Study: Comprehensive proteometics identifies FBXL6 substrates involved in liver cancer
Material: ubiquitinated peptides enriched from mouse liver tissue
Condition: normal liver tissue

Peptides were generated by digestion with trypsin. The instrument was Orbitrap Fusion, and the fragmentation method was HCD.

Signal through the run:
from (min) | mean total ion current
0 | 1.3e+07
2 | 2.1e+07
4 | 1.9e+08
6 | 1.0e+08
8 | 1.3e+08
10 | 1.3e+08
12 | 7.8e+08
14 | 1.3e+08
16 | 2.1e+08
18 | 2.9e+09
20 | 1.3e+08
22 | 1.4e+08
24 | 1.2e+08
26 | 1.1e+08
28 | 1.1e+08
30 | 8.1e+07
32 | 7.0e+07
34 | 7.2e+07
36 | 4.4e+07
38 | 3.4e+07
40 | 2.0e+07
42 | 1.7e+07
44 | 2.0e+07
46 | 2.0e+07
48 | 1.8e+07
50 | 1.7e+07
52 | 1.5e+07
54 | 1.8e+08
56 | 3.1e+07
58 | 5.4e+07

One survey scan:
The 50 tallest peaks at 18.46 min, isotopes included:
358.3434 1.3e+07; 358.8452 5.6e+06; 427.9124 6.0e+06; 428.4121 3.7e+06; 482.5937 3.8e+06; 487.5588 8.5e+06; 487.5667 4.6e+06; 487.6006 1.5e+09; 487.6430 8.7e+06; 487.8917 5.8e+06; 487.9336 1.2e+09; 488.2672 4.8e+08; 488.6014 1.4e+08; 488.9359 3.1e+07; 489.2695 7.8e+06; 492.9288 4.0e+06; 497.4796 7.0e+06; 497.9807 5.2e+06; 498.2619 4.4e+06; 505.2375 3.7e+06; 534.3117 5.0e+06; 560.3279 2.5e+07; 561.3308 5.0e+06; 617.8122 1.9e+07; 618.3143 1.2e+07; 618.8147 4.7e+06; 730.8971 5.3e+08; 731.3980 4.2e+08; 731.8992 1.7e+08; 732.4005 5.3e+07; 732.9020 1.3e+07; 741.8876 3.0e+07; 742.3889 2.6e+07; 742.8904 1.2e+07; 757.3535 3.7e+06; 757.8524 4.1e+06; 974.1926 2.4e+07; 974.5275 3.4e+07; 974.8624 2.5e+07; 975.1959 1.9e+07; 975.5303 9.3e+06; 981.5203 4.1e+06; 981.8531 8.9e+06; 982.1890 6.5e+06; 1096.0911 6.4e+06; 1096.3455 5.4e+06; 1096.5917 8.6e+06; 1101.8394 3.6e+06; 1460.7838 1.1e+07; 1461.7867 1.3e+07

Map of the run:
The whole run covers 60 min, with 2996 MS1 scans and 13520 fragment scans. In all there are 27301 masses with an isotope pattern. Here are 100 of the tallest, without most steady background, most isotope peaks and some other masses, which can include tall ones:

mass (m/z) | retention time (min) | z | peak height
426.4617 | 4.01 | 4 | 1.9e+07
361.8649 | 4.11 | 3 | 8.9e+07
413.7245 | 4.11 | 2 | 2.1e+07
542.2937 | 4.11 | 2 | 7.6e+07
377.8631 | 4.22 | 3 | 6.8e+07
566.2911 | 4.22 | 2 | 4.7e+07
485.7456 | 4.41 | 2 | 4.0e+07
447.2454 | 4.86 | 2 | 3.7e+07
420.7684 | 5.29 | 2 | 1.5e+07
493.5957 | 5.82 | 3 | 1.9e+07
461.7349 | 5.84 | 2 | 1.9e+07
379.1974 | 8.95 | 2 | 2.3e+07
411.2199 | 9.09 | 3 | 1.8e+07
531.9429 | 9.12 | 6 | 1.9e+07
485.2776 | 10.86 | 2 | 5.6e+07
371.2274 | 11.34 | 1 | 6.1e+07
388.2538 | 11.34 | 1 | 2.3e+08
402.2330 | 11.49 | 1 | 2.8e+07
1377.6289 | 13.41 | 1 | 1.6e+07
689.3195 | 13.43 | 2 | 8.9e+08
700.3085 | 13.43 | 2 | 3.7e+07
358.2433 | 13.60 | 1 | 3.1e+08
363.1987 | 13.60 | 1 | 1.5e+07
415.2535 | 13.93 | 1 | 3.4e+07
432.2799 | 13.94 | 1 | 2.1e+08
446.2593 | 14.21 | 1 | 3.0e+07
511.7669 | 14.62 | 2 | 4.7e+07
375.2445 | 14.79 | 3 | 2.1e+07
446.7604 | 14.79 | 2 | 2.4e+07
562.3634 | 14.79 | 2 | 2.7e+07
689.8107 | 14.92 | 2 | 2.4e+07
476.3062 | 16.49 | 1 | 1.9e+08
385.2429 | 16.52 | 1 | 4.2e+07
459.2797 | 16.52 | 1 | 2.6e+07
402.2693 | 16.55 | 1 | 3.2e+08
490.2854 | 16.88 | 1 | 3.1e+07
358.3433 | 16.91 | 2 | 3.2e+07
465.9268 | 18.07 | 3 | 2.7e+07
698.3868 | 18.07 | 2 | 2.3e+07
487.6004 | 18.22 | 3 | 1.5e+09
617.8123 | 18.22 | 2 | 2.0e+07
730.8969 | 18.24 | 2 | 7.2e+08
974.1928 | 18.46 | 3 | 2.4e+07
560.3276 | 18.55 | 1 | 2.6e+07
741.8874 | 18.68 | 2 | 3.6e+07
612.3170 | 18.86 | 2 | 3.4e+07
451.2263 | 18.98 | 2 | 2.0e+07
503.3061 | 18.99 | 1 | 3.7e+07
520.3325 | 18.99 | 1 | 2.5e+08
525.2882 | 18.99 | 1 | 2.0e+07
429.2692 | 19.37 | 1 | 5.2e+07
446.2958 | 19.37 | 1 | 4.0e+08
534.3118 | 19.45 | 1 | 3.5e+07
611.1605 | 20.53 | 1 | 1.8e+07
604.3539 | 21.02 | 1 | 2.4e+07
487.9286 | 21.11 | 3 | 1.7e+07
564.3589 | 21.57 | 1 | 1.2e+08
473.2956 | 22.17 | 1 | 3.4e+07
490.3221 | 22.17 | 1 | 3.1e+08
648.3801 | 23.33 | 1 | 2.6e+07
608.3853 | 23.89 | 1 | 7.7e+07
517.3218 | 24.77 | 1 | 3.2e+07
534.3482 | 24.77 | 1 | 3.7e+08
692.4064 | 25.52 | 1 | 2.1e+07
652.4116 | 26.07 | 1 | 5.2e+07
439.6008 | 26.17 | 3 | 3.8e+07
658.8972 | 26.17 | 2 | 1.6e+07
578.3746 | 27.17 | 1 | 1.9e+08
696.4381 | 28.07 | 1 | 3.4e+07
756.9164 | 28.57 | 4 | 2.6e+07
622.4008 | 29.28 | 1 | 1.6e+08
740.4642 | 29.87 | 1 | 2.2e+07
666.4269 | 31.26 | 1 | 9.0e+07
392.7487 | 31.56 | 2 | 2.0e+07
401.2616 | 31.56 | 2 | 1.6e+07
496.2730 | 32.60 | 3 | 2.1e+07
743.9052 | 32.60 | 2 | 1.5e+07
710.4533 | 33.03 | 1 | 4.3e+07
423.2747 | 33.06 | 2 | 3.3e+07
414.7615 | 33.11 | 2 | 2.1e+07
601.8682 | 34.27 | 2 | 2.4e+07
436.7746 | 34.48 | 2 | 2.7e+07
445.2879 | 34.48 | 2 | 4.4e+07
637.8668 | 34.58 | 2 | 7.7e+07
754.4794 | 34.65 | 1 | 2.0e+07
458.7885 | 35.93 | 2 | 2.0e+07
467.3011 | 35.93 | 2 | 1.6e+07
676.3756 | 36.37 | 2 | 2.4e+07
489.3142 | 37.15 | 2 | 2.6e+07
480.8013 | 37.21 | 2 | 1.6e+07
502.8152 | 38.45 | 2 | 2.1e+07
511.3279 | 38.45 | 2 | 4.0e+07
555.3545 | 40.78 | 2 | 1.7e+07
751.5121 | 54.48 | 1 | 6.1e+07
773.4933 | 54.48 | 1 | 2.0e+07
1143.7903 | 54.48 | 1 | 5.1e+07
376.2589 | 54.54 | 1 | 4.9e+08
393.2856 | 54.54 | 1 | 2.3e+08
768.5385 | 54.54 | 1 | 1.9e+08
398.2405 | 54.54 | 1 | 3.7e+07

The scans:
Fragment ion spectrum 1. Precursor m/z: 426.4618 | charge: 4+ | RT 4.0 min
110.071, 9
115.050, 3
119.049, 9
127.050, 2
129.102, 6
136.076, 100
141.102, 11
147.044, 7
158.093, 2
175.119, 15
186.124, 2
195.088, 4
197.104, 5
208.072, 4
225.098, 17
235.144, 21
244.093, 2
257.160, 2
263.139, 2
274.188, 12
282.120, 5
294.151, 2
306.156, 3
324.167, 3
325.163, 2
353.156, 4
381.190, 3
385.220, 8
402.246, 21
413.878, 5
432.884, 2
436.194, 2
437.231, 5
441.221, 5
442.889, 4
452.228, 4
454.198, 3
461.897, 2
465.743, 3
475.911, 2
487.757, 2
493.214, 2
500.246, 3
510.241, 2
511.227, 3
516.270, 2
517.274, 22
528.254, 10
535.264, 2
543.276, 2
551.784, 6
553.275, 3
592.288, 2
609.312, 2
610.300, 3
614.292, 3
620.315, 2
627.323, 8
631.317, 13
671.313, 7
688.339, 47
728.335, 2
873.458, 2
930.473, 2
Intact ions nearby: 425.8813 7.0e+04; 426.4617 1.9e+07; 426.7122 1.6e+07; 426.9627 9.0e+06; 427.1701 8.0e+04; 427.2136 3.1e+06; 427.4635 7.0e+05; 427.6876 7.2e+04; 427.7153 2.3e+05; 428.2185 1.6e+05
Assigned peaks: 110.071 immonium H, 136.076 immonium Y, 158.093 y1-NH3+, 175.119 y1+, 195.088 int HG, 197.104 int SH-CO, 225.098 int SH, 235.144 a2+, 244.093 int DQ, 257.160 y2-NH3+, 263.139 b2+, 274.188 y2+, 282.120 int SHG, 306.156 int VSH-H2O, 324.167 int VSH, 353.156 int SHGA, 381.190 int VSHG, 385.220 y3-NH3+, 402.246 y3+, 465.743 y7++, 500.246 y4-NH3+, 510.241 b14+++, 517.274 y4+, 528.254 b10-NH3++, 614.292 y5-NH3+, 631.317 y5+, 671.313 y6-NH3+, 688.339 y6+, 930.473 y7+
Suggested sequence: YVSHGATGK[GG]GNDQVR (99%)
Source protein: Argininosuccinate synthase (Ass1, P16460)

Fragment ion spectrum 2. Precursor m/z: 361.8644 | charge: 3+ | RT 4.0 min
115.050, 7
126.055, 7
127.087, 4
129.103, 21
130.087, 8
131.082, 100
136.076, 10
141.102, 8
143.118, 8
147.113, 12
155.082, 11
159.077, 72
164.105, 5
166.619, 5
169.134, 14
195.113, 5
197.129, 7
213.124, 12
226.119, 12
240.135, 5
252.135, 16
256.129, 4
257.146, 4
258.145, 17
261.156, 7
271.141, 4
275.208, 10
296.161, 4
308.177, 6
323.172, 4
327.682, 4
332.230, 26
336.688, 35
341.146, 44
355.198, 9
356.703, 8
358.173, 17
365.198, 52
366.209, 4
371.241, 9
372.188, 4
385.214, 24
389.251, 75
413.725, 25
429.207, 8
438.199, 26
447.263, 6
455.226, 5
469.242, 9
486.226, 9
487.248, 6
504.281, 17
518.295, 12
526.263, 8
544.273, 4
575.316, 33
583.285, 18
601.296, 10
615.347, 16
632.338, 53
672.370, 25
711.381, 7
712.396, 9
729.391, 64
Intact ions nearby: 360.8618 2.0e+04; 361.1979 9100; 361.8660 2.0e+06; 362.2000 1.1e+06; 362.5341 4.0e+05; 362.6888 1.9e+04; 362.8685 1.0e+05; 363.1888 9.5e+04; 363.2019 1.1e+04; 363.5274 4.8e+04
Assigned peaks: 127.087 int PG-CO, 129.103 y1-H2O+, 130.087 y1-NH3+, 131.082 a2+, 147.113 y1+, 155.082 int PG, 159.077 b2+, 169.134 int VP-CO, 195.113 int PP, 197.129 int VP, 226.119 int PGA, 240.135 b3-H2O+, 252.135 int PPG, 258.145 b3+, 323.172 int PPGA, 341.146 int PGAD, 355.198 b4+, 358.173 int DK[GG], 365.198 y6++, 371.241 y2-H2O+, 389.251 y2+, 413.725 y7++, 429.207 int ADK[GG], 438.199 int PPGAD, 469.242 b9++, 487.248 y3-NH3+, 504.281 y3+, 575.316 y4+, 583.285 int PGADK[GG], 632.338 y5+, 711.381 y6-H2O+, 729.391 y6+
Suggested sequence: SAVPPGADK[GG]K (99%)
Source protein: Small ribosomal subunit protein eS10 (Rps10, P63325)

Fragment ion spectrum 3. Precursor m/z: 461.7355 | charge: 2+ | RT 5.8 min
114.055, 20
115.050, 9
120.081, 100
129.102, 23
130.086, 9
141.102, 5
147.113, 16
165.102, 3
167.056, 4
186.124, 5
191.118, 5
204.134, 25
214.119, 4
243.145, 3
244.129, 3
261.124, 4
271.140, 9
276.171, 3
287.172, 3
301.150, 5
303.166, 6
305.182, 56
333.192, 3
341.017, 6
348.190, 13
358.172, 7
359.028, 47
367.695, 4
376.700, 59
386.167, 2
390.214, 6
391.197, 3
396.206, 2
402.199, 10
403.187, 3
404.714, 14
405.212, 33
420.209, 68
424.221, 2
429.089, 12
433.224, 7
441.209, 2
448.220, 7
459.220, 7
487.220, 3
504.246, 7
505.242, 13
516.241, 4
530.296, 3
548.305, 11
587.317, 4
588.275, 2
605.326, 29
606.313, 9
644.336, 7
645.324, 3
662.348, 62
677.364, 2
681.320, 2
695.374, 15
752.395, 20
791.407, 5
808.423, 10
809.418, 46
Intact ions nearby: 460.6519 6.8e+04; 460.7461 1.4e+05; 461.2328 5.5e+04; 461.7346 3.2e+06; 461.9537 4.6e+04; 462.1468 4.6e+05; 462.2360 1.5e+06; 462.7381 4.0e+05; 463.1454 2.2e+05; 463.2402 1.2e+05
Assigned peaks: 114.055 b1+, 120.081 immonium F, 129.102 y1-H2O+, 130.086 y1-NH3+, 147.113 y1+, 186.124 y2-H2O+, 204.134 y2+, 261.124 b2+, 287.172 y3-H2O+, 305.182 y3+, 358.172 int K[GG]D, 390.214 int FK[GG], 396.206 y6-H2O++, 402.199 y4-H2O+, 403.187 y4-NH3+, 405.212 y6++, 420.209 y4+, 441.209 int K[GG]DT-H2O, 459.220 int K[GG]DT, 505.242 int FK[GG]D, 516.241 int K[GG]DTG, 644.336 y5-H2O+, 645.324 y5-NH3+, 662.348 y5+, 791.407 y6-H2O+, 809.418 y6+
Suggested sequence: [Acetyl]-AFK[GG]DTGK (99%)
Source protein: Small ribosomal subunit protein uS10 (Rps20, P60867)

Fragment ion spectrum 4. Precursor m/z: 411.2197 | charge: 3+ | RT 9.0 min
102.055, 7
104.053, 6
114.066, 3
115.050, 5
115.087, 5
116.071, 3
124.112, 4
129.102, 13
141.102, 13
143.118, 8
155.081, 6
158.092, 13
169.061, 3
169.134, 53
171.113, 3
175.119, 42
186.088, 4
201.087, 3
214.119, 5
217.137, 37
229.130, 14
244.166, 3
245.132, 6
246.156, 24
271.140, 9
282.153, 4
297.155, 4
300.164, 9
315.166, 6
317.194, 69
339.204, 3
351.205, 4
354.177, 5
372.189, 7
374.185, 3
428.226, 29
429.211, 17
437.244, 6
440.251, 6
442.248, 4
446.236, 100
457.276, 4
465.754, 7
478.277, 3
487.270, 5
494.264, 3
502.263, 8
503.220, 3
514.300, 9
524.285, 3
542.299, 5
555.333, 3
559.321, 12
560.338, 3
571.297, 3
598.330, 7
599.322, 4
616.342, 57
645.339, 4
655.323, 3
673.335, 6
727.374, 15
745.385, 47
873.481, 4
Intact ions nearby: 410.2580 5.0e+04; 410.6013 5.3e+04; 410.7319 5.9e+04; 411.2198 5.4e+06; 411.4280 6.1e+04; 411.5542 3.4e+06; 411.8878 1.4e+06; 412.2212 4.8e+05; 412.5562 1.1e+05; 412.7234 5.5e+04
Assigned peaks: 102.055 immonium E, 104.053 immonium M, 143.118 int GL-CO, 158.092 y1-NH3+, 171.113 int GL, 175.119 y1+, 201.087 int EA, 217.137 a2+, 229.130 y2-NH3+, 245.132 b2+, 246.156 y2+, 300.164 y3-NH3+, 317.194 y3+, 354.177 int K[GG]E-H2O, 372.189 int K[GG]E, 374.185 int MK[GG], 428.226 y4-H2O+, 429.211 y4-NH3+, 446.236 y4+, 487.270 b3+, 494.264 y8++, 542.299 y5-NH3+, 559.321 y5+, 598.330 y6-H2O+, 599.322 y6-NH3+, 616.342 y6+, 645.339 a5+, 655.323 b5-H2O+, 673.335 b5+, 727.374 y7-H2O+, 745.385 y7+
Suggested sequence: LMK[GG]EGLEAAR (99%)
Source protein: Betaine--homocysteine S-methyltransferase 1 (Bhmt, O35490)

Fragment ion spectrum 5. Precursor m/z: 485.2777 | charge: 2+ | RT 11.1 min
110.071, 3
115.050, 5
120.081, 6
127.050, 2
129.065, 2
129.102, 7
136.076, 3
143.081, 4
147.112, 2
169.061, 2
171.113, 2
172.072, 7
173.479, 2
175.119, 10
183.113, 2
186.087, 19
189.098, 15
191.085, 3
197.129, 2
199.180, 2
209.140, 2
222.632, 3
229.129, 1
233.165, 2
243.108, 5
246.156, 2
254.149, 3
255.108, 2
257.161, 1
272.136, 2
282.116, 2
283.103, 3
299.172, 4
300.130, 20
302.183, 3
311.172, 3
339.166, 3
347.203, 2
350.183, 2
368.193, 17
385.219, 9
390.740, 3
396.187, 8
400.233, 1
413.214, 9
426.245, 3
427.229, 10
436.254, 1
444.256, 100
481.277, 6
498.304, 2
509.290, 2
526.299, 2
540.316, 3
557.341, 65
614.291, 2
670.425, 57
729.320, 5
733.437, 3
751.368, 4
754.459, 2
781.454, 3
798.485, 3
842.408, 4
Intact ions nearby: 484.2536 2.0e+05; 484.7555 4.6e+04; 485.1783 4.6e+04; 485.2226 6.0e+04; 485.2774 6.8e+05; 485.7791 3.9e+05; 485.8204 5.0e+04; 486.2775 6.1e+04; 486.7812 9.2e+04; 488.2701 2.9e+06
Assigned peaks: 115.050 b2+, 172.072 b3+, 175.119 y1+, 186.087 int GQ, 229.129 y2-NH3+, 243.108 int GGQ, 246.156 y2+, 272.136 a4+, 283.103 b4-NH3+, 299.172 int GQI, 300.130 b4+, 347.203 y3+, 385.219 a5+, 390.740 y7-H2O++, 396.187 b5-NH3+, 413.214 b5+, 426.245 y4-H2O+, 427.229 y4-NH3+, 444.256 y4+, 498.304 a6+, 526.299 b6+, 540.316 y5-NH3+, 557.341 y5+, 670.425 y6+, 781.454 y7-NH3+, 798.485 y7+
Suggested sequence: GGGQIIPTAR (99%)
Source protein: Elongation factor 2 (Eef2, P58252) (or a close relative)

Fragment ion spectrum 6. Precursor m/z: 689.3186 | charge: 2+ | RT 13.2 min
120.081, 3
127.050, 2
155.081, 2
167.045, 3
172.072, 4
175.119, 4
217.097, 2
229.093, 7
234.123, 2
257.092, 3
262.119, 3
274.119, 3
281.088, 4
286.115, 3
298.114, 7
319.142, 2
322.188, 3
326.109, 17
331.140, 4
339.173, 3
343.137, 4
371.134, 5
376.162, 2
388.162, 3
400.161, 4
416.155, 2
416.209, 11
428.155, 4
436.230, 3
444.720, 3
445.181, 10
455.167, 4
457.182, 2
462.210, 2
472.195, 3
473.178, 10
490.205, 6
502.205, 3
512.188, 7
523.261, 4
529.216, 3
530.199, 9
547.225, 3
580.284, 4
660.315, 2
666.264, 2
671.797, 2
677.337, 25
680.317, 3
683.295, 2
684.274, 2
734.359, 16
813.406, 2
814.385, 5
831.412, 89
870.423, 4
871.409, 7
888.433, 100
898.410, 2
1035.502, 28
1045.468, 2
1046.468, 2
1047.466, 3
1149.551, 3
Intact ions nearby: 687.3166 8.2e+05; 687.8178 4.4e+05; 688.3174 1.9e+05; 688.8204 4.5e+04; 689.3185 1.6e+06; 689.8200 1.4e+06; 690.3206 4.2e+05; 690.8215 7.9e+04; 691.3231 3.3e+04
Assigned peaks: 120.081 immonium F, 155.081 int GP, 172.072 b3+, 175.119 y1+, 229.093 b4+, 234.123 int NF-CO, 262.119 int NF, 286.115 int GGGN, 319.142 int GNF, 322.188 y2+, 326.109 b5-NH3+, 343.137 b5+, 376.162 int GGNF, 416.209 y8++, 436.230 y3+, 444.720 y9++, 462.210 a6+, 472.195 b6-H2O+, 473.178 b6-NH3+, 490.205 b6+, 523.261 y4+, 529.216 b7-H2O+, 530.199 b7-NH3+, 547.225 b7+, 580.284 y5+, 660.315 y6-NH3+, 677.337 y6+, 680.317 precursor-H2O++, 683.295 b9-H2O+, 684.274 b9-NH3+, 734.359 y7+, 813.406 y8-H2O+, 814.385 y8-NH3+, 831.412 y8+, 870.423 y9-H2O+, 871.409 y9-NH3+, 888.433 y9+, 1035.502 y10+, 1149.551 y11+
Suggested sequence: GGGGNFGPGPGSNFR (99%)
Source protein: Heterogeneous nuclear ribonucleoproteins A2/B1 (Hnrnpa2b1, O88569)

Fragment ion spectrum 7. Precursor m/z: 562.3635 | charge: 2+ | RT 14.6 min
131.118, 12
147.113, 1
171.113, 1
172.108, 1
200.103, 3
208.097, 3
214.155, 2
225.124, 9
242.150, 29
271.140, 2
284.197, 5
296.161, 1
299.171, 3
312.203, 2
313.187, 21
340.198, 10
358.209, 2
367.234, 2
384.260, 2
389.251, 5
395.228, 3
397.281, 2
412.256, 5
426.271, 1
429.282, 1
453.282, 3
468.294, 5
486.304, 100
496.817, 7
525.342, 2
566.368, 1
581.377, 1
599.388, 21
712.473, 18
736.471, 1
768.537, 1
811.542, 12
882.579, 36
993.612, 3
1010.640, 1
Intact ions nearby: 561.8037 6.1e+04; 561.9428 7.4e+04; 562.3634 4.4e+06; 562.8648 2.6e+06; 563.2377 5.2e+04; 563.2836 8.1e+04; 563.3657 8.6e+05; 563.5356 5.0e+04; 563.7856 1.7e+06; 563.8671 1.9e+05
Assigned peaks: 147.113 y1+, 171.113 int AV, 172.108 int QA-CO, 200.103 int QA, 214.155 a2+, 225.124 b2-NH3+, 242.150 b2+, 284.197 int AVL, 296.161 b3-NH3+, 299.171 int QAV, 312.203 int PK[GG]-CO, 313.187 b3+, 340.198 int PK[GG], 384.260 a4+, 389.251 y2+, 395.228 b4-NH3+, 397.281 int AVLL, 412.256 b4+, 453.282 int LPK[GG], 468.294 y3-H2O+, 486.304 y3+, 525.342 b5+, 566.368 int LLPK[GG], 581.377 y4-H2O+, 599.388 y4+, 712.473 y5+, 811.542 y6+, 882.579 y7+, 993.612 y8-NH3+, 1010.640 y8+
Suggested sequence: IQAVLLPK[GG]K (98%)
Source protein: Histone H2A type 1-F (Hist1h2af, Q8CGP5) (or a close relative)

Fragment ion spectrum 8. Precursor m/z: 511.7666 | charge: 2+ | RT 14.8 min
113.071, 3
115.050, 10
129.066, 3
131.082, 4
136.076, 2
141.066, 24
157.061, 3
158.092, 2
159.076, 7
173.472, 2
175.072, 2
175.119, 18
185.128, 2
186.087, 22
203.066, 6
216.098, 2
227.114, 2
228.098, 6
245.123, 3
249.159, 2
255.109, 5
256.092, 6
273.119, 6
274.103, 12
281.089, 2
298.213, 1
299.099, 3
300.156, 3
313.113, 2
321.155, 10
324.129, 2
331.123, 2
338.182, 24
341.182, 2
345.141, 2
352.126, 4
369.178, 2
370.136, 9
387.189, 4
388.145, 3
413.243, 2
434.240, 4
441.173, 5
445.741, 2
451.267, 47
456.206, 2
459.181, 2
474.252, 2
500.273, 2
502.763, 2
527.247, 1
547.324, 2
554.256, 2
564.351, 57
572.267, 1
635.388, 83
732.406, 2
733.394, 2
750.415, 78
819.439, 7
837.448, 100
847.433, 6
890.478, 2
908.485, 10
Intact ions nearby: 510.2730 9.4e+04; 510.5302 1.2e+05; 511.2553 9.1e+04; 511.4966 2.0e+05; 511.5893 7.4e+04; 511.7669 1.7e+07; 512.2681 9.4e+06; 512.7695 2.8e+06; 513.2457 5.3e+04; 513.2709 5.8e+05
Assigned peaks: 115.050 b2+, 129.066 int GA, 131.082 int AS-CO, 136.076 immonium Y, 141.066 int AS-H2O, 158.092 a3+, 159.076 int AS, 175.072 int SD-CO, 175.119 y1+, 185.128 int AL, 186.087 b3+, 203.066 int SD, 216.098 int GAS, 245.123 a4+, 255.109 b4-H2O+, 256.092 int ASD-H2O, 273.119 b4+, 274.103 int ASD, 298.213 int ALL, 300.156 int DAL, 321.155 y2-NH3+, 331.123 int GASD, 338.182 y2+, 345.141 int ASDA, 370.136 b5-H2O+, 387.189 int SDAL, 388.145 b5+, 413.243 int DALL, 434.240 y3-NH3+, 441.173 b6-H2O+, 445.741 y8-H2O++, 451.267 y3+, 459.181 b6+, 474.252 y9-H2O++, 502.763 precursor-H2O++, 547.324 y4-NH3+, 554.256 b7-H2O+, 564.351 y4+, 572.267 b7+, 635.388 y5+, 732.406 y6-H2O+, 733.394 y6-NH3+, 750.415 y6+, 819.439 y7-H2O+, 837.448 y7+, 890.478 y8-H2O+, 908.485 y8+
Suggested sequence: GGASDALLYR (99%)
Source protein: Cytochrome c oxidase subunit 7A2, mitochondrial (Cox7a2, P48771)

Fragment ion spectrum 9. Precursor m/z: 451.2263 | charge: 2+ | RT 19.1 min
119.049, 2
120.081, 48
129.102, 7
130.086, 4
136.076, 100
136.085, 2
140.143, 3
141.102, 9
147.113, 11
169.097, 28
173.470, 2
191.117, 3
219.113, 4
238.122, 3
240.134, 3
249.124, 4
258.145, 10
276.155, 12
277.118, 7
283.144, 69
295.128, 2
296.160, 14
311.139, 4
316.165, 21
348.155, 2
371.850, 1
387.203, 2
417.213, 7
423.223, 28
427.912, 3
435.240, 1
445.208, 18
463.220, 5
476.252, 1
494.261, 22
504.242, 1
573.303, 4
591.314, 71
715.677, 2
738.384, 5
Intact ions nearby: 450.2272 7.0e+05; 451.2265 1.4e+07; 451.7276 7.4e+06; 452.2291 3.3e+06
Assigned peaks: 120.081 immonium F, 129.102 y1-H2O+, 130.086 y1-NH3+, 136.076 immonium Y, 141.102 int PA-CO, 147.113 y1+, 169.097 int PA, 191.117 int AF-CO, 219.113 int AF, 249.124 int FE-CO, 258.145 y2-H2O+, 276.155 y2+, 277.118 int FE, 283.144 a2+, 296.160 y5++, 311.139 b2+, 316.165 int FPA, 348.155 int AFE, 423.223 y3+, 445.208 int PAFE, 476.252 y4-H2O+, 494.261 y4+, 573.303 y5-H2O+, 591.314 y5+, 738.384 y6+
Suggested sequence: YFPAFEK (99%)
Source protein: Glutathione S-transferase A3 (Gsta3, P30115)

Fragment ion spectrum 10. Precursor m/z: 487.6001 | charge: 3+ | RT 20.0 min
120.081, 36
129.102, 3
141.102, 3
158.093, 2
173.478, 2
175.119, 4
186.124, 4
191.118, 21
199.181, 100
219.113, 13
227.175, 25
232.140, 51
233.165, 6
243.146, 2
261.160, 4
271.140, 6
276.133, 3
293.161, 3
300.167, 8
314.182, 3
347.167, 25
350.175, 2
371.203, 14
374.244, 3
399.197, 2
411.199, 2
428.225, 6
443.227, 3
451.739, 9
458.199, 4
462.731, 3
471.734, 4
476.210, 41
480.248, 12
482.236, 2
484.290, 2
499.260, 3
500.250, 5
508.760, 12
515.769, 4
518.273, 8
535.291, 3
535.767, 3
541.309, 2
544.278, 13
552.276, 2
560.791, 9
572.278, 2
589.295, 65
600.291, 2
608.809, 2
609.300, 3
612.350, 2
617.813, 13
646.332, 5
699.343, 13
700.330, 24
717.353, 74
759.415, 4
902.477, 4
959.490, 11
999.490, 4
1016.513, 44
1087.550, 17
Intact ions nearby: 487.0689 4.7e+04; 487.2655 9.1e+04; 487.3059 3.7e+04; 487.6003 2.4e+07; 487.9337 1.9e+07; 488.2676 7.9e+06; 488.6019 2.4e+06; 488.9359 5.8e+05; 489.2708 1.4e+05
Assigned peaks: 120.081 immonium F, 158.093 y1-NH3+, 175.119 y1+, 191.118 int FA-CO, 199.181 a2+, 219.113 int FA, 227.175 b2+, 232.140 y2+, 233.165 int IF-CO, 261.160 int IF, 276.133 int FAG, 300.167 int GK[GG], 347.167 y3+, 350.175 y6-H2O++, 371.203 int K[GG]Q, 374.244 b3+, 428.225 int GK[GG]Q, 458.199 y4-H2O+, 471.734 y7-NH3++, 476.210 y4+, 480.248 y7++, 484.290 b5-H2O+, 499.260 int AGK[GG]Q, 500.250 y8-NH3++, 508.760 y8++, 518.273 int FAGK[GG], 535.767 y9-NH3++, 541.309 int GK[GG]QL, 544.278 y9++, 589.295 y5+, 608.809 y10-H2O++, 609.300 y10-NH3++, 617.813 y10++, 699.343 y6-H2O+, 700.330 y6-NH3+, 717.353 y6+, 959.490 y7+, 999.490 y8-NH3+, 1016.513 y8+, 1087.550 y9+
Suggested sequence: LIFAGK[GG]QLEDGR (99%)
Source protein: Ubiquitin-ribosomal protein eS31 fusion protein (Rps27a, P62983) (or a close relative)

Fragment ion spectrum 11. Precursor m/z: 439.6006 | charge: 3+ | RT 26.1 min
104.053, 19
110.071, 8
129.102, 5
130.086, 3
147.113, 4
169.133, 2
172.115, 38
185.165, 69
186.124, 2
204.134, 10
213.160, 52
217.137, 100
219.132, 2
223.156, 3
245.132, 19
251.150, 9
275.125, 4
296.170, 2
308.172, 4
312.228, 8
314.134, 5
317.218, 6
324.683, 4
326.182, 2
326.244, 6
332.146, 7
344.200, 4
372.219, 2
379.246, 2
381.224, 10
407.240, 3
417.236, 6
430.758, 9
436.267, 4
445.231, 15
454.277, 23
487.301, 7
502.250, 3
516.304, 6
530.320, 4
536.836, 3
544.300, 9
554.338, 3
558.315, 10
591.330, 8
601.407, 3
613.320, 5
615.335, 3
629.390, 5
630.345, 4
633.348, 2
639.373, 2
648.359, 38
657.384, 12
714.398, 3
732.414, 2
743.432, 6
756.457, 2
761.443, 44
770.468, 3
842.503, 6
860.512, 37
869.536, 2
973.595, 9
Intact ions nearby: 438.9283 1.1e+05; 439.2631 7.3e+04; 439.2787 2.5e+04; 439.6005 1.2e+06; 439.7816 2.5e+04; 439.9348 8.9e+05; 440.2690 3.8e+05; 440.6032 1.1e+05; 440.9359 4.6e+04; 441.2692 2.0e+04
Assigned peaks: 104.053 immonium M, 110.071 immonium H, 129.102 y1-H2O+, 130.086 y1-NH3+, 147.113 y1+, 185.165 int IV-CO, 186.124 y2-H2O+, 204.134 y2+, 213.160 int IV, 217.137 a2+, 219.132 y4-NH3++, 223.156 int HL-CO, 245.132 b2+, 251.150 int HL, 275.125 int HH, 296.170 y5++, 308.172 int LGH, 312.228 int VIV, 317.218 y3+, 324.683 y6++, 326.244 int IVI, 332.146 int GHH, 344.200 b3+, 381.224 y7++, 407.240 int VLGH, 430.758 y8++, 436.267 y4-H2O+, 445.231 int LGHH, 454.277 y4+, 487.301 y9++, 536.836 y10++, 591.330 y5+, 648.359 y6+, 761.443 y7+, 860.512 y8+, 973.595 y9+
Suggested sequence: MIVIVLGHHLGK (99%)
Source protein: Beta-globin (Hbb-bs, A8DUK4)

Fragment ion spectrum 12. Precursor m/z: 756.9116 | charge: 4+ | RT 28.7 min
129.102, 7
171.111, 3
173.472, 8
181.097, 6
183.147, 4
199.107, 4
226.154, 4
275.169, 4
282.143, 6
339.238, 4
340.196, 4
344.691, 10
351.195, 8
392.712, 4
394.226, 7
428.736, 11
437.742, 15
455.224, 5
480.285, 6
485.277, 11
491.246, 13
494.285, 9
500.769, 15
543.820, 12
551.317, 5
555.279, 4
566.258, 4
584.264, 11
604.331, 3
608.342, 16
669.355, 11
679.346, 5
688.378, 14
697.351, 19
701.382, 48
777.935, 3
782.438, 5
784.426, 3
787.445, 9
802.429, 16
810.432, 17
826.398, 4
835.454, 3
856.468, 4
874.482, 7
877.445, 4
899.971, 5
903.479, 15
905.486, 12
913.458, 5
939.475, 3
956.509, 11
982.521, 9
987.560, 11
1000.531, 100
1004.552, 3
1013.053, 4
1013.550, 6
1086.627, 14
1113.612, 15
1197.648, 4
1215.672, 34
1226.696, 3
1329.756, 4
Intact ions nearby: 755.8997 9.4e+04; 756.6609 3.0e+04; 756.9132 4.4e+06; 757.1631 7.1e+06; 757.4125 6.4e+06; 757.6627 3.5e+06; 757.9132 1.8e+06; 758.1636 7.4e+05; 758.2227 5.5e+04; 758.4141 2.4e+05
Assigned peaks: 129.102 y1-H2O+, 171.111 int PT-CO, 181.097 int PT-H2O, 199.107 int PT, 226.154 b2+, 275.169 y2+, 339.238 b3+, 340.196 int PK[GG], 344.691 b6++, 351.195 y6++, 392.712 y7-H2O++, 394.226 b7++, 428.736 b8-H2O++, 437.742 b8++, 455.224 int PK[GG]D, 485.277 b9-H2O++, 491.246 y4+, 494.285 b9++, 500.769 y9++, 543.820 b10++, 551.317 b5+, 555.279 int PISEQ, 584.264 int EPK[GG]D, 604.331 y5+, 608.342 b11++, 688.378 b6+, 697.351 int PK[GG]DEI, 701.382 y6+, 777.935 b13++, 784.426 y7-H2O+, 787.445 b7+, 802.429 y7+, 810.432 int PK[GG]DEIL, 835.454 b14++, 856.468 b8-H2O+, 874.482 b8+, 899.971 b15++, 903.479 y8+, 905.486 y15++, 956.509 b16++, 982.521 y9-H2O+, 987.560 b9+, 1000.531 y9+, 1004.552 b17-NH3++, 1013.053 b17++, 1013.550 b17++ M+1, 1086.627 b10+, 1113.612 y10+, 1215.672 b11+, 1226.696 y11+
Suggested sequence: KPLPDHVSIVEPK[GG]DEILPTTPISEQK (99%)
Source protein: Small ribosomal subunit protein uS3 (Rps3, P62908)

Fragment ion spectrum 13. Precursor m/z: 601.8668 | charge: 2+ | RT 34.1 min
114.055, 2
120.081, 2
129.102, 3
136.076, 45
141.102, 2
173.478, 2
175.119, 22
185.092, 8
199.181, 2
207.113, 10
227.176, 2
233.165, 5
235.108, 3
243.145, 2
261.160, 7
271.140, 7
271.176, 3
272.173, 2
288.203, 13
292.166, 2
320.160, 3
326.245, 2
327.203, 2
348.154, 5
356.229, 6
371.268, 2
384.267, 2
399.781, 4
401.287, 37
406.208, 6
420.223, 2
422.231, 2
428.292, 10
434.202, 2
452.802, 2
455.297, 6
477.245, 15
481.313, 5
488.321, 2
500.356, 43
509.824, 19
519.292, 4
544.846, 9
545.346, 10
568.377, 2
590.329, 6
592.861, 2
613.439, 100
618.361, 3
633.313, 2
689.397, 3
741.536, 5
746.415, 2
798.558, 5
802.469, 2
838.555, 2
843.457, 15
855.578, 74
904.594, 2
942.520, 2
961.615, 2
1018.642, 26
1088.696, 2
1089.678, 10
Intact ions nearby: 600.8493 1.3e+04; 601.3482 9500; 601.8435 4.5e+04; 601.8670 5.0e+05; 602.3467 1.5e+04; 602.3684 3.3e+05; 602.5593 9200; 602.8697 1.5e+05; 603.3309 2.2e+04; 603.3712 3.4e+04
Assigned peaks: 114.055 b1+, 136.076 immonium Y, 175.119 y1+, 185.092 b2+, 199.181 int LI-CO, 207.113 int AY-CO, 227.176 int LI, 235.108 int AY, 271.176 y2-NH3+, 288.203 y2+, 320.160 a3+, 326.245 int LVL, 348.154 b3+, 356.229 int K[GG]L, 401.287 y3+, 406.208 int YK[GG], 428.292 y6++, 455.297 int K[GG]LV, 477.245 int AYK[GG], 500.356 y4+, 509.824 y7++, 519.292 int YK[GG]L, 545.346 y8++, 568.377 int K[GG]LVL, 590.329 int AYK[GG]L, 592.861 precursor-H2O++, 613.439 y5+, 618.361 int YK[GG]LV, 838.555 y6-NH3+, 855.578 y6+, 1018.642 y7+, 1089.678 y8+
Suggested sequence: [Acetyl]-AAYK[GG]LVLIR (99%)
Source protein: Phosphoglycerate mutase 1 (Pgam1, Q9DBJ1)

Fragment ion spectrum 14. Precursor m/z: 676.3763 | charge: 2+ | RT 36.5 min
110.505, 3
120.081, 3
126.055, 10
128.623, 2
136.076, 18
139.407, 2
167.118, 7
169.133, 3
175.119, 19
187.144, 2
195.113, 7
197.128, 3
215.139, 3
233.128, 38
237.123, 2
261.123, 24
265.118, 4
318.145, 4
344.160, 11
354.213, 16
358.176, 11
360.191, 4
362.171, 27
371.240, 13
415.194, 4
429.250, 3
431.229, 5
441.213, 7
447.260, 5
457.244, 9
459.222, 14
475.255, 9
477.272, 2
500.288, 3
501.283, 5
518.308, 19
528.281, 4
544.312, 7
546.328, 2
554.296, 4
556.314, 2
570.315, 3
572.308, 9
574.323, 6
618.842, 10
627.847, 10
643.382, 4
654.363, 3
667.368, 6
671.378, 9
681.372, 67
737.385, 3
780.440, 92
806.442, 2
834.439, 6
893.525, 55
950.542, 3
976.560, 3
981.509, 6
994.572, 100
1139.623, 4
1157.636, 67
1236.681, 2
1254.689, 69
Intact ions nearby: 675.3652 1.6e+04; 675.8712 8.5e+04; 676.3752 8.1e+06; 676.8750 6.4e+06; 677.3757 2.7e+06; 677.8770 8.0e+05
Assigned peaks: 120.081 immonium F, 136.076 immonium Y, 167.118 a2+, 169.133 int PV-CO, 175.119 y1+, 187.144 int TI-CO, 195.113 b2+, 197.128 int PV, 215.139 int TI, 233.128 int PY-CO, 237.123 int YT-CO, 261.123 int PY, 265.118 int YT, 344.160 int PYT-H2O, 354.213 y3-NH3+, 358.176 b3+, 362.171 int PYT, 371.240 y3+, 431.229 a4+, 441.213 b4-H2O+, 459.222 b4+, 475.255 int PYTI, 477.272 int YTIV, 501.283 y4-NH3+, 518.308 y4+, 544.312 a5+, 554.296 b5-H2O+, 570.315 y9-H2O++, 572.308 b5+, 574.323 int PYTIV, 618.842 y10-H2O++, 627.847 y10++, 643.382 a6+, 667.368 precursor-H2O++, 671.378 b6+, 681.372 y5+, 737.385 int PYTIVY, 780.440 y6+, 806.442 a7+, 834.439 b7+, 893.525 y7+, 976.560 y8-H2O+, 981.509 b8+, 994.572 y8+, 1139.623 y9-H2O+, 1157.636 y9+, 1236.681 y10-H2O+, 1254.689 y10+
Suggested sequence: PPYTIVYFPVR (99%)
Source protein: Glutathione S-transferase P 1 (Gstp1, P19157)

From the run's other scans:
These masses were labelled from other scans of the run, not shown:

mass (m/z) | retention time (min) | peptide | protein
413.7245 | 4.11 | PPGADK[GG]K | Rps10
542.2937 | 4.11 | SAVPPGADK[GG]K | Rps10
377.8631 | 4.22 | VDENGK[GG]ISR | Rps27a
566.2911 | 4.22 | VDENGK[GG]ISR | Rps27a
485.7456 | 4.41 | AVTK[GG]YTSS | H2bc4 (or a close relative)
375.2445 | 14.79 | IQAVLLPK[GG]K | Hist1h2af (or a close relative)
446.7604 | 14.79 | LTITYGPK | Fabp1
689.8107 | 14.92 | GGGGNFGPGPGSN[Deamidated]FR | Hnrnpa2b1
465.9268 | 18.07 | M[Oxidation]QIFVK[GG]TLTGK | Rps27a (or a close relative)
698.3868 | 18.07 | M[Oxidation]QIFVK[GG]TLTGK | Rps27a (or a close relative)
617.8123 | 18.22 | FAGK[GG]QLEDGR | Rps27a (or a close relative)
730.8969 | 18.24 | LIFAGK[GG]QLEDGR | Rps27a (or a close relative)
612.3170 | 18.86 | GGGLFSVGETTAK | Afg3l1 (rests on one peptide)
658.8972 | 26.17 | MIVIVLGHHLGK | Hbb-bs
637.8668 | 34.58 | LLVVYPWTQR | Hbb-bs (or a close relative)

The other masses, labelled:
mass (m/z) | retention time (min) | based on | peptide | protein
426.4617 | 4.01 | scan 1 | YVSHGATGK[GG]GNDQVR | Ass1
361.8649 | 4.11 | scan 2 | SAVPPGADK[GG]K | Rps10
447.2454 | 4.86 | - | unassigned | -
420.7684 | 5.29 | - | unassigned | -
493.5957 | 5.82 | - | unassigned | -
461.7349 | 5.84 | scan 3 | [Acetyl]-AFK[GG]DTGK | Rps20
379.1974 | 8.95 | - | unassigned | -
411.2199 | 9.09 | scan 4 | LMK[GG]EGLEAAR | Bhmt
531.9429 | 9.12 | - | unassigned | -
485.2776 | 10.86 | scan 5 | GGGQIIPTAR | Eef2 (or a close relative)
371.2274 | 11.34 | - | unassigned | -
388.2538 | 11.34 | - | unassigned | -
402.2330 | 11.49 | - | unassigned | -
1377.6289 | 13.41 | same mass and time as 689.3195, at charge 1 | GGGGNFGPGPGSNFR | Hnrnpa2b1
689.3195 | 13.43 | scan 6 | GGGGNFGPGPGSNFR | Hnrnpa2b1
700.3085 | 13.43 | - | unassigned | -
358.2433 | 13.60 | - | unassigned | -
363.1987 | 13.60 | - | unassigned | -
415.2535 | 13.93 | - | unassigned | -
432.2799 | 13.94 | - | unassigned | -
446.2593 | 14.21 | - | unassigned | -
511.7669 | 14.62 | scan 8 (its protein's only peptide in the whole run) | GGASDALLYR | Cox7a2 (rests on one peptide)
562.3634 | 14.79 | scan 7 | IQAVLLPK[GG]K | Hist1h2af (or a close relative)
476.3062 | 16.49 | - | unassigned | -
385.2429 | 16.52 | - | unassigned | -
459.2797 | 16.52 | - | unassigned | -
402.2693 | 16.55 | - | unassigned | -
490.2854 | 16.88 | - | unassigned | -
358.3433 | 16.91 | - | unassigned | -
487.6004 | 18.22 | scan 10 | LIFAGK[GG]QLEDGR | Rps27a (or a close relative)
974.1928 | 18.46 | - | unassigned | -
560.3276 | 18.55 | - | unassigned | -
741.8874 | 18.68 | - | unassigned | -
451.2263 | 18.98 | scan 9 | YFPAFEK | Gsta3
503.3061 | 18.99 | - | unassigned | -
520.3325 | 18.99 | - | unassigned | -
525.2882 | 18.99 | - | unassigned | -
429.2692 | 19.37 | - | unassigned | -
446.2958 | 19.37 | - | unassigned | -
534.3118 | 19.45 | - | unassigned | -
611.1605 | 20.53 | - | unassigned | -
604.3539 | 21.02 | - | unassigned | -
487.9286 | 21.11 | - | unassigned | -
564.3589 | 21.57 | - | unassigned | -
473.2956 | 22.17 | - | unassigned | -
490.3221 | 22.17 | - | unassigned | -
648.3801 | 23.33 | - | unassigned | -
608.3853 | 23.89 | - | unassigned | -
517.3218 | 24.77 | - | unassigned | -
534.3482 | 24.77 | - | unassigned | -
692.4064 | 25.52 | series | probably an ethoxylated polymer, in a series 44.026 Da apart in neutral mass | -
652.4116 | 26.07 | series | probably an ethoxylated polymer, in a series 44.026 Da apart in neutral mass | -
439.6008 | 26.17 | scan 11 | MIVIVLGHHLGK | Hbb-bs
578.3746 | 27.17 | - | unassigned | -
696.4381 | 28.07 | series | probably an ethoxylated polymer, in a series 44.026 Da apart in neutral mass | -
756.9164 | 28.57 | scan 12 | KPLPDHVSIVEPK[GG]DEILPTTPISEQK | Rps3
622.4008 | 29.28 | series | probably an ethoxylated polymer, in a series 44.026 Da apart in neutral mass | -
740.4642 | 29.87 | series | probably an ethoxylated polymer, in a series 44.026 Da apart in neutral mass | -
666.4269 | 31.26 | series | probably an ethoxylated polymer, in a series 44.026 Da apart in neutral mass | -
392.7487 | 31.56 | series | probably an ethoxylated polymer, in a series 44.026 Da apart in neutral mass | -
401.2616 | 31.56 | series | probably an ethoxylated polymer, in a series 44.026 Da apart in neutral mass | -
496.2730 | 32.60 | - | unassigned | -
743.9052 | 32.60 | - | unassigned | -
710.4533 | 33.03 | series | probably an ethoxylated polymer, in a series 44.026 Da apart in neutral mass | -
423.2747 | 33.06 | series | probably an ethoxylated polymer, in a series 44.026 Da apart in neutral mass | -
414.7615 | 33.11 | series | probably an ethoxylated polymer, in a series 44.026 Da apart in neutral mass | -
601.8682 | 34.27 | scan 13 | [Acetyl]-AAYK[GG]LVLIR | Pgam1
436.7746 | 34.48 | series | probably an ethoxylated polymer, in a series 44.026 Da apart in neutral mass | -
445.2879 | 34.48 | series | probably an ethoxylated polymer, in a series 44.026 Da apart in neutral mass | -
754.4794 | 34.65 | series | probably an ethoxylated polymer, in a series 44.026 Da apart in neutral mass | -
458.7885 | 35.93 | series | probably an ethoxylated polymer, in a series 44.026 Da apart in neutral mass | -
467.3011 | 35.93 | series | probably an ethoxylated polymer, in a series 44.026 Da apart in neutral mass | -
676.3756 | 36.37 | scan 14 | PPYTIVYFPVR | Gstp1
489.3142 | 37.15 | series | probably an ethoxylated polymer, in a series 44.026 Da apart in neutral mass | -
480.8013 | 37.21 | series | probably an ethoxylated polymer, in a series 44.026 Da apart in neutral mass | -
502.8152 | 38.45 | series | probably an ethoxylated polymer, in a series 44.026 Da apart in neutral mass | -
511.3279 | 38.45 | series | probably an ethoxylated polymer, in a series 44.026 Da apart in neutral mass | -
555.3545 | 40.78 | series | probably an ethoxylated polymer, in a series 44.026 Da apart in neutral mass | -
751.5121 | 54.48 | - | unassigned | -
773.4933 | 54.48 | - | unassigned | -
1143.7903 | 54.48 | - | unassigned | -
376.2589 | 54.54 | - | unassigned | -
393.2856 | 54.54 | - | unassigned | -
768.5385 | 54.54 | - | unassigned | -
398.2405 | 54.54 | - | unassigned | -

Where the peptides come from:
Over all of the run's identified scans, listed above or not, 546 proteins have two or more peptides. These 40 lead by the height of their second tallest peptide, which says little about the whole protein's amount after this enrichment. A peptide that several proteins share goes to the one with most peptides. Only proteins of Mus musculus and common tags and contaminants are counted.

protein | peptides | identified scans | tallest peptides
Ubiquitin-ribosomal protein eS31 fusion protein (Rps27a, P62983) | 22 | 327 | 1.5e+09 6.8e+07 2.7e+07
Beta-globin (Hbb-bs, A8DUK4) | 19 | 97 | 7.7e+07 3.8e+07 1.4e+07
Histone H2B type 1-C/E/G (H2bc4, Q6ZWY9) (or a close relative) | 13 | 29 | 4.0e+07 2.4e+07 6.9e+06
Small ribosomal subunit protein eS10 (Rps10, P63325) | 5 | 12 | 8.9e+07 2.1e+07 5.0e+06
Regucalcin (Rgn, Q64374) | 11 | 22 | 1.4e+07 1.4e+07 1.9e+06
Glutathione S-transferase A3 (Gsta3, P30115) | 12 | 26 | 2.0e+07 1.3e+07 3.8e+06
Carbamoyl-phosphate synthase [ammonia], mitochondrial (Cps1, Q8C196) | 66 | 109 | 1.5e+07 1.2e+07 8.9e+06
Histone H2A type 1-F (Hist1h2af, Q8CGP5) (or a close relative) | 6 | 12 | 2.7e+07 1.2e+07 1.2e+07
Cytochrome P450 2A4 (Cyp2a4, P15392) | 22 | 52 | 1.3e+07 1.1e+07 3.4e+06
Hemoglobin subunit alpha (Hba, P01942) | 8 | 26 | 1.2e+07 1.1e+07 4.5e+06
Cytochrome b5 (Cyb5a, P56395) | 7 | 15 | 1.3e+07 1.1e+07 2.3e+06
Argininosuccinate synthase (Ass1, P16460) | 27 | 50 | 1.9e+07 1.0e+07 6.9e+06
Glutathione S-transferase Mu 1 (Gstm1, P10649) | 22 | 48 | 1.3e+07 9.2e+06 8.1e+06
Small ribosomal subunit protein uS10 (Rps20, P60867) | 4 | 9 | 1.9e+07 9.1e+06 2.8e+05
Actin, cytoplasmic 2 (Actg1, P63260) (or a close relative) | 17 | 34 | 1.1e+07 8.0e+06 4.1e+06
Betaine--homocysteine S-methyltransferase 1 (Bhmt, O35490) | 17 | 36 | 1.8e+07 7.7e+06 4.0e+06
3-ketoacyl-CoA thiolase, mitochondrial (Acaa2, Q8BWT1) | 15 | 21 | 1.2e+07 7.5e+06 6.1e+06
Carboxylesterase 1D (Ces1d, Q8VCT4) | 14 | 27 | 1.1e+07 7.0e+06 2.3e+06
Heat shock cognate 71 kDa protein (Hspa8, P63017) | 32 | 47 | 6.3e+06 6.1e+06 4.2e+06
Carbonic anhydrase 3 (Ca3, P16015) | 9 | 21 | 8.3e+06 6.1e+06 3.1e+06
Fructose-bisphosphate aldolase B (Aldob, Q91Y97) | 18 | 24 | 6.3e+06 6.0e+06 4.2e+06
Aldehyde dehydrogenase, mitochondrial (Aldh2, P47738) | 11 | 15 | 7.0e+06 5.9e+06 3.7e+06
Albumin (Alb, P07724) | 23 | 29 | 6.1e+06 5.7e+06 3.6e+06
Elongation factor 1-alpha 1 (Eef1a1, P10126) | 14 | 25 | 1.2e+07 5.6e+06 5.2e+06
Alcohol dehydrogenase 1 (Adh1, P00329) | 23 | 38 | 7.0e+06 5.1e+06 4.9e+06
Calreticulin (Calr, P14211) | 11 | 13 | 6.5e+06 4.8e+06 2.2e+06
Small ribosomal subunit protein uS9 (Rps16, P14131) | 2 | 5 | 1.1e+07 4.7e+06
Hydroxymethylglutaryl-CoA synthase, mitochondrial (Hmgcs2, P54869) | 12 | 21 | 6.8e+06 4.5e+06 3.5e+06
Peroxiredoxin-1 (Prdx1, P35700) | 13 | 20 | 5.8e+06 4.2e+06 3.6e+06
Cytochrome P450 3A41 (Cyp3a41a, Q9JMA7) | 24 | 42 | 7.7e+06 4.0e+06 1.3e+06
Arginase-1 (Arg1, Q61176) | 9 | 13 | 4.1e+06 4.0e+06 9.3e+05
4-hydroxyphenylpyruvate dioxygenase (Hpd, P49429) | 22 | 29 | 1.7e+07 3.7e+06 3.5e+06
Transcriptional regulator protein Pur-beta (Purb, O35295) | 2 | 5 | 1.4e+07 3.4e+06
Pyruvate carboxylase, mitochondrial (Pc, Q05920) | 17 | 20 | 5.7e+06 3.3e+06 1.4e+06
UDP-glucuronosyltransferase 1A1 (Ugt1a1, Q63886) | 11 | 15 | 5.5e+06 3.3e+06 8.9e+05
Microsomal glutathione S-transferase 1 (Mgst1, Q91VS7) | 5 | 12 | 3.4e+06 3.3e+06 1.6e+06
10 kDa heat shock protein, mitochondrial (Hspe1, Q64433) | 6 | 9 | 4.5e+06 3.3e+06 2.6e+06
Superoxide dismutase [Cu-Zn] (Sod1, P08228) | 5 | 8 | 3.6e+06 3.3e+06 6.2e+05
Glutamate dehydrogenase 1, mitochondrial (Glud1, P26443) | 16 | 29 | 3.4e+06 3.2e+06 3.0e+06
Fatty acid-binding protein, liver (Fabp1, P12710) | 13 | 28 | 2.4e+07 3.1e+06 1.7e+06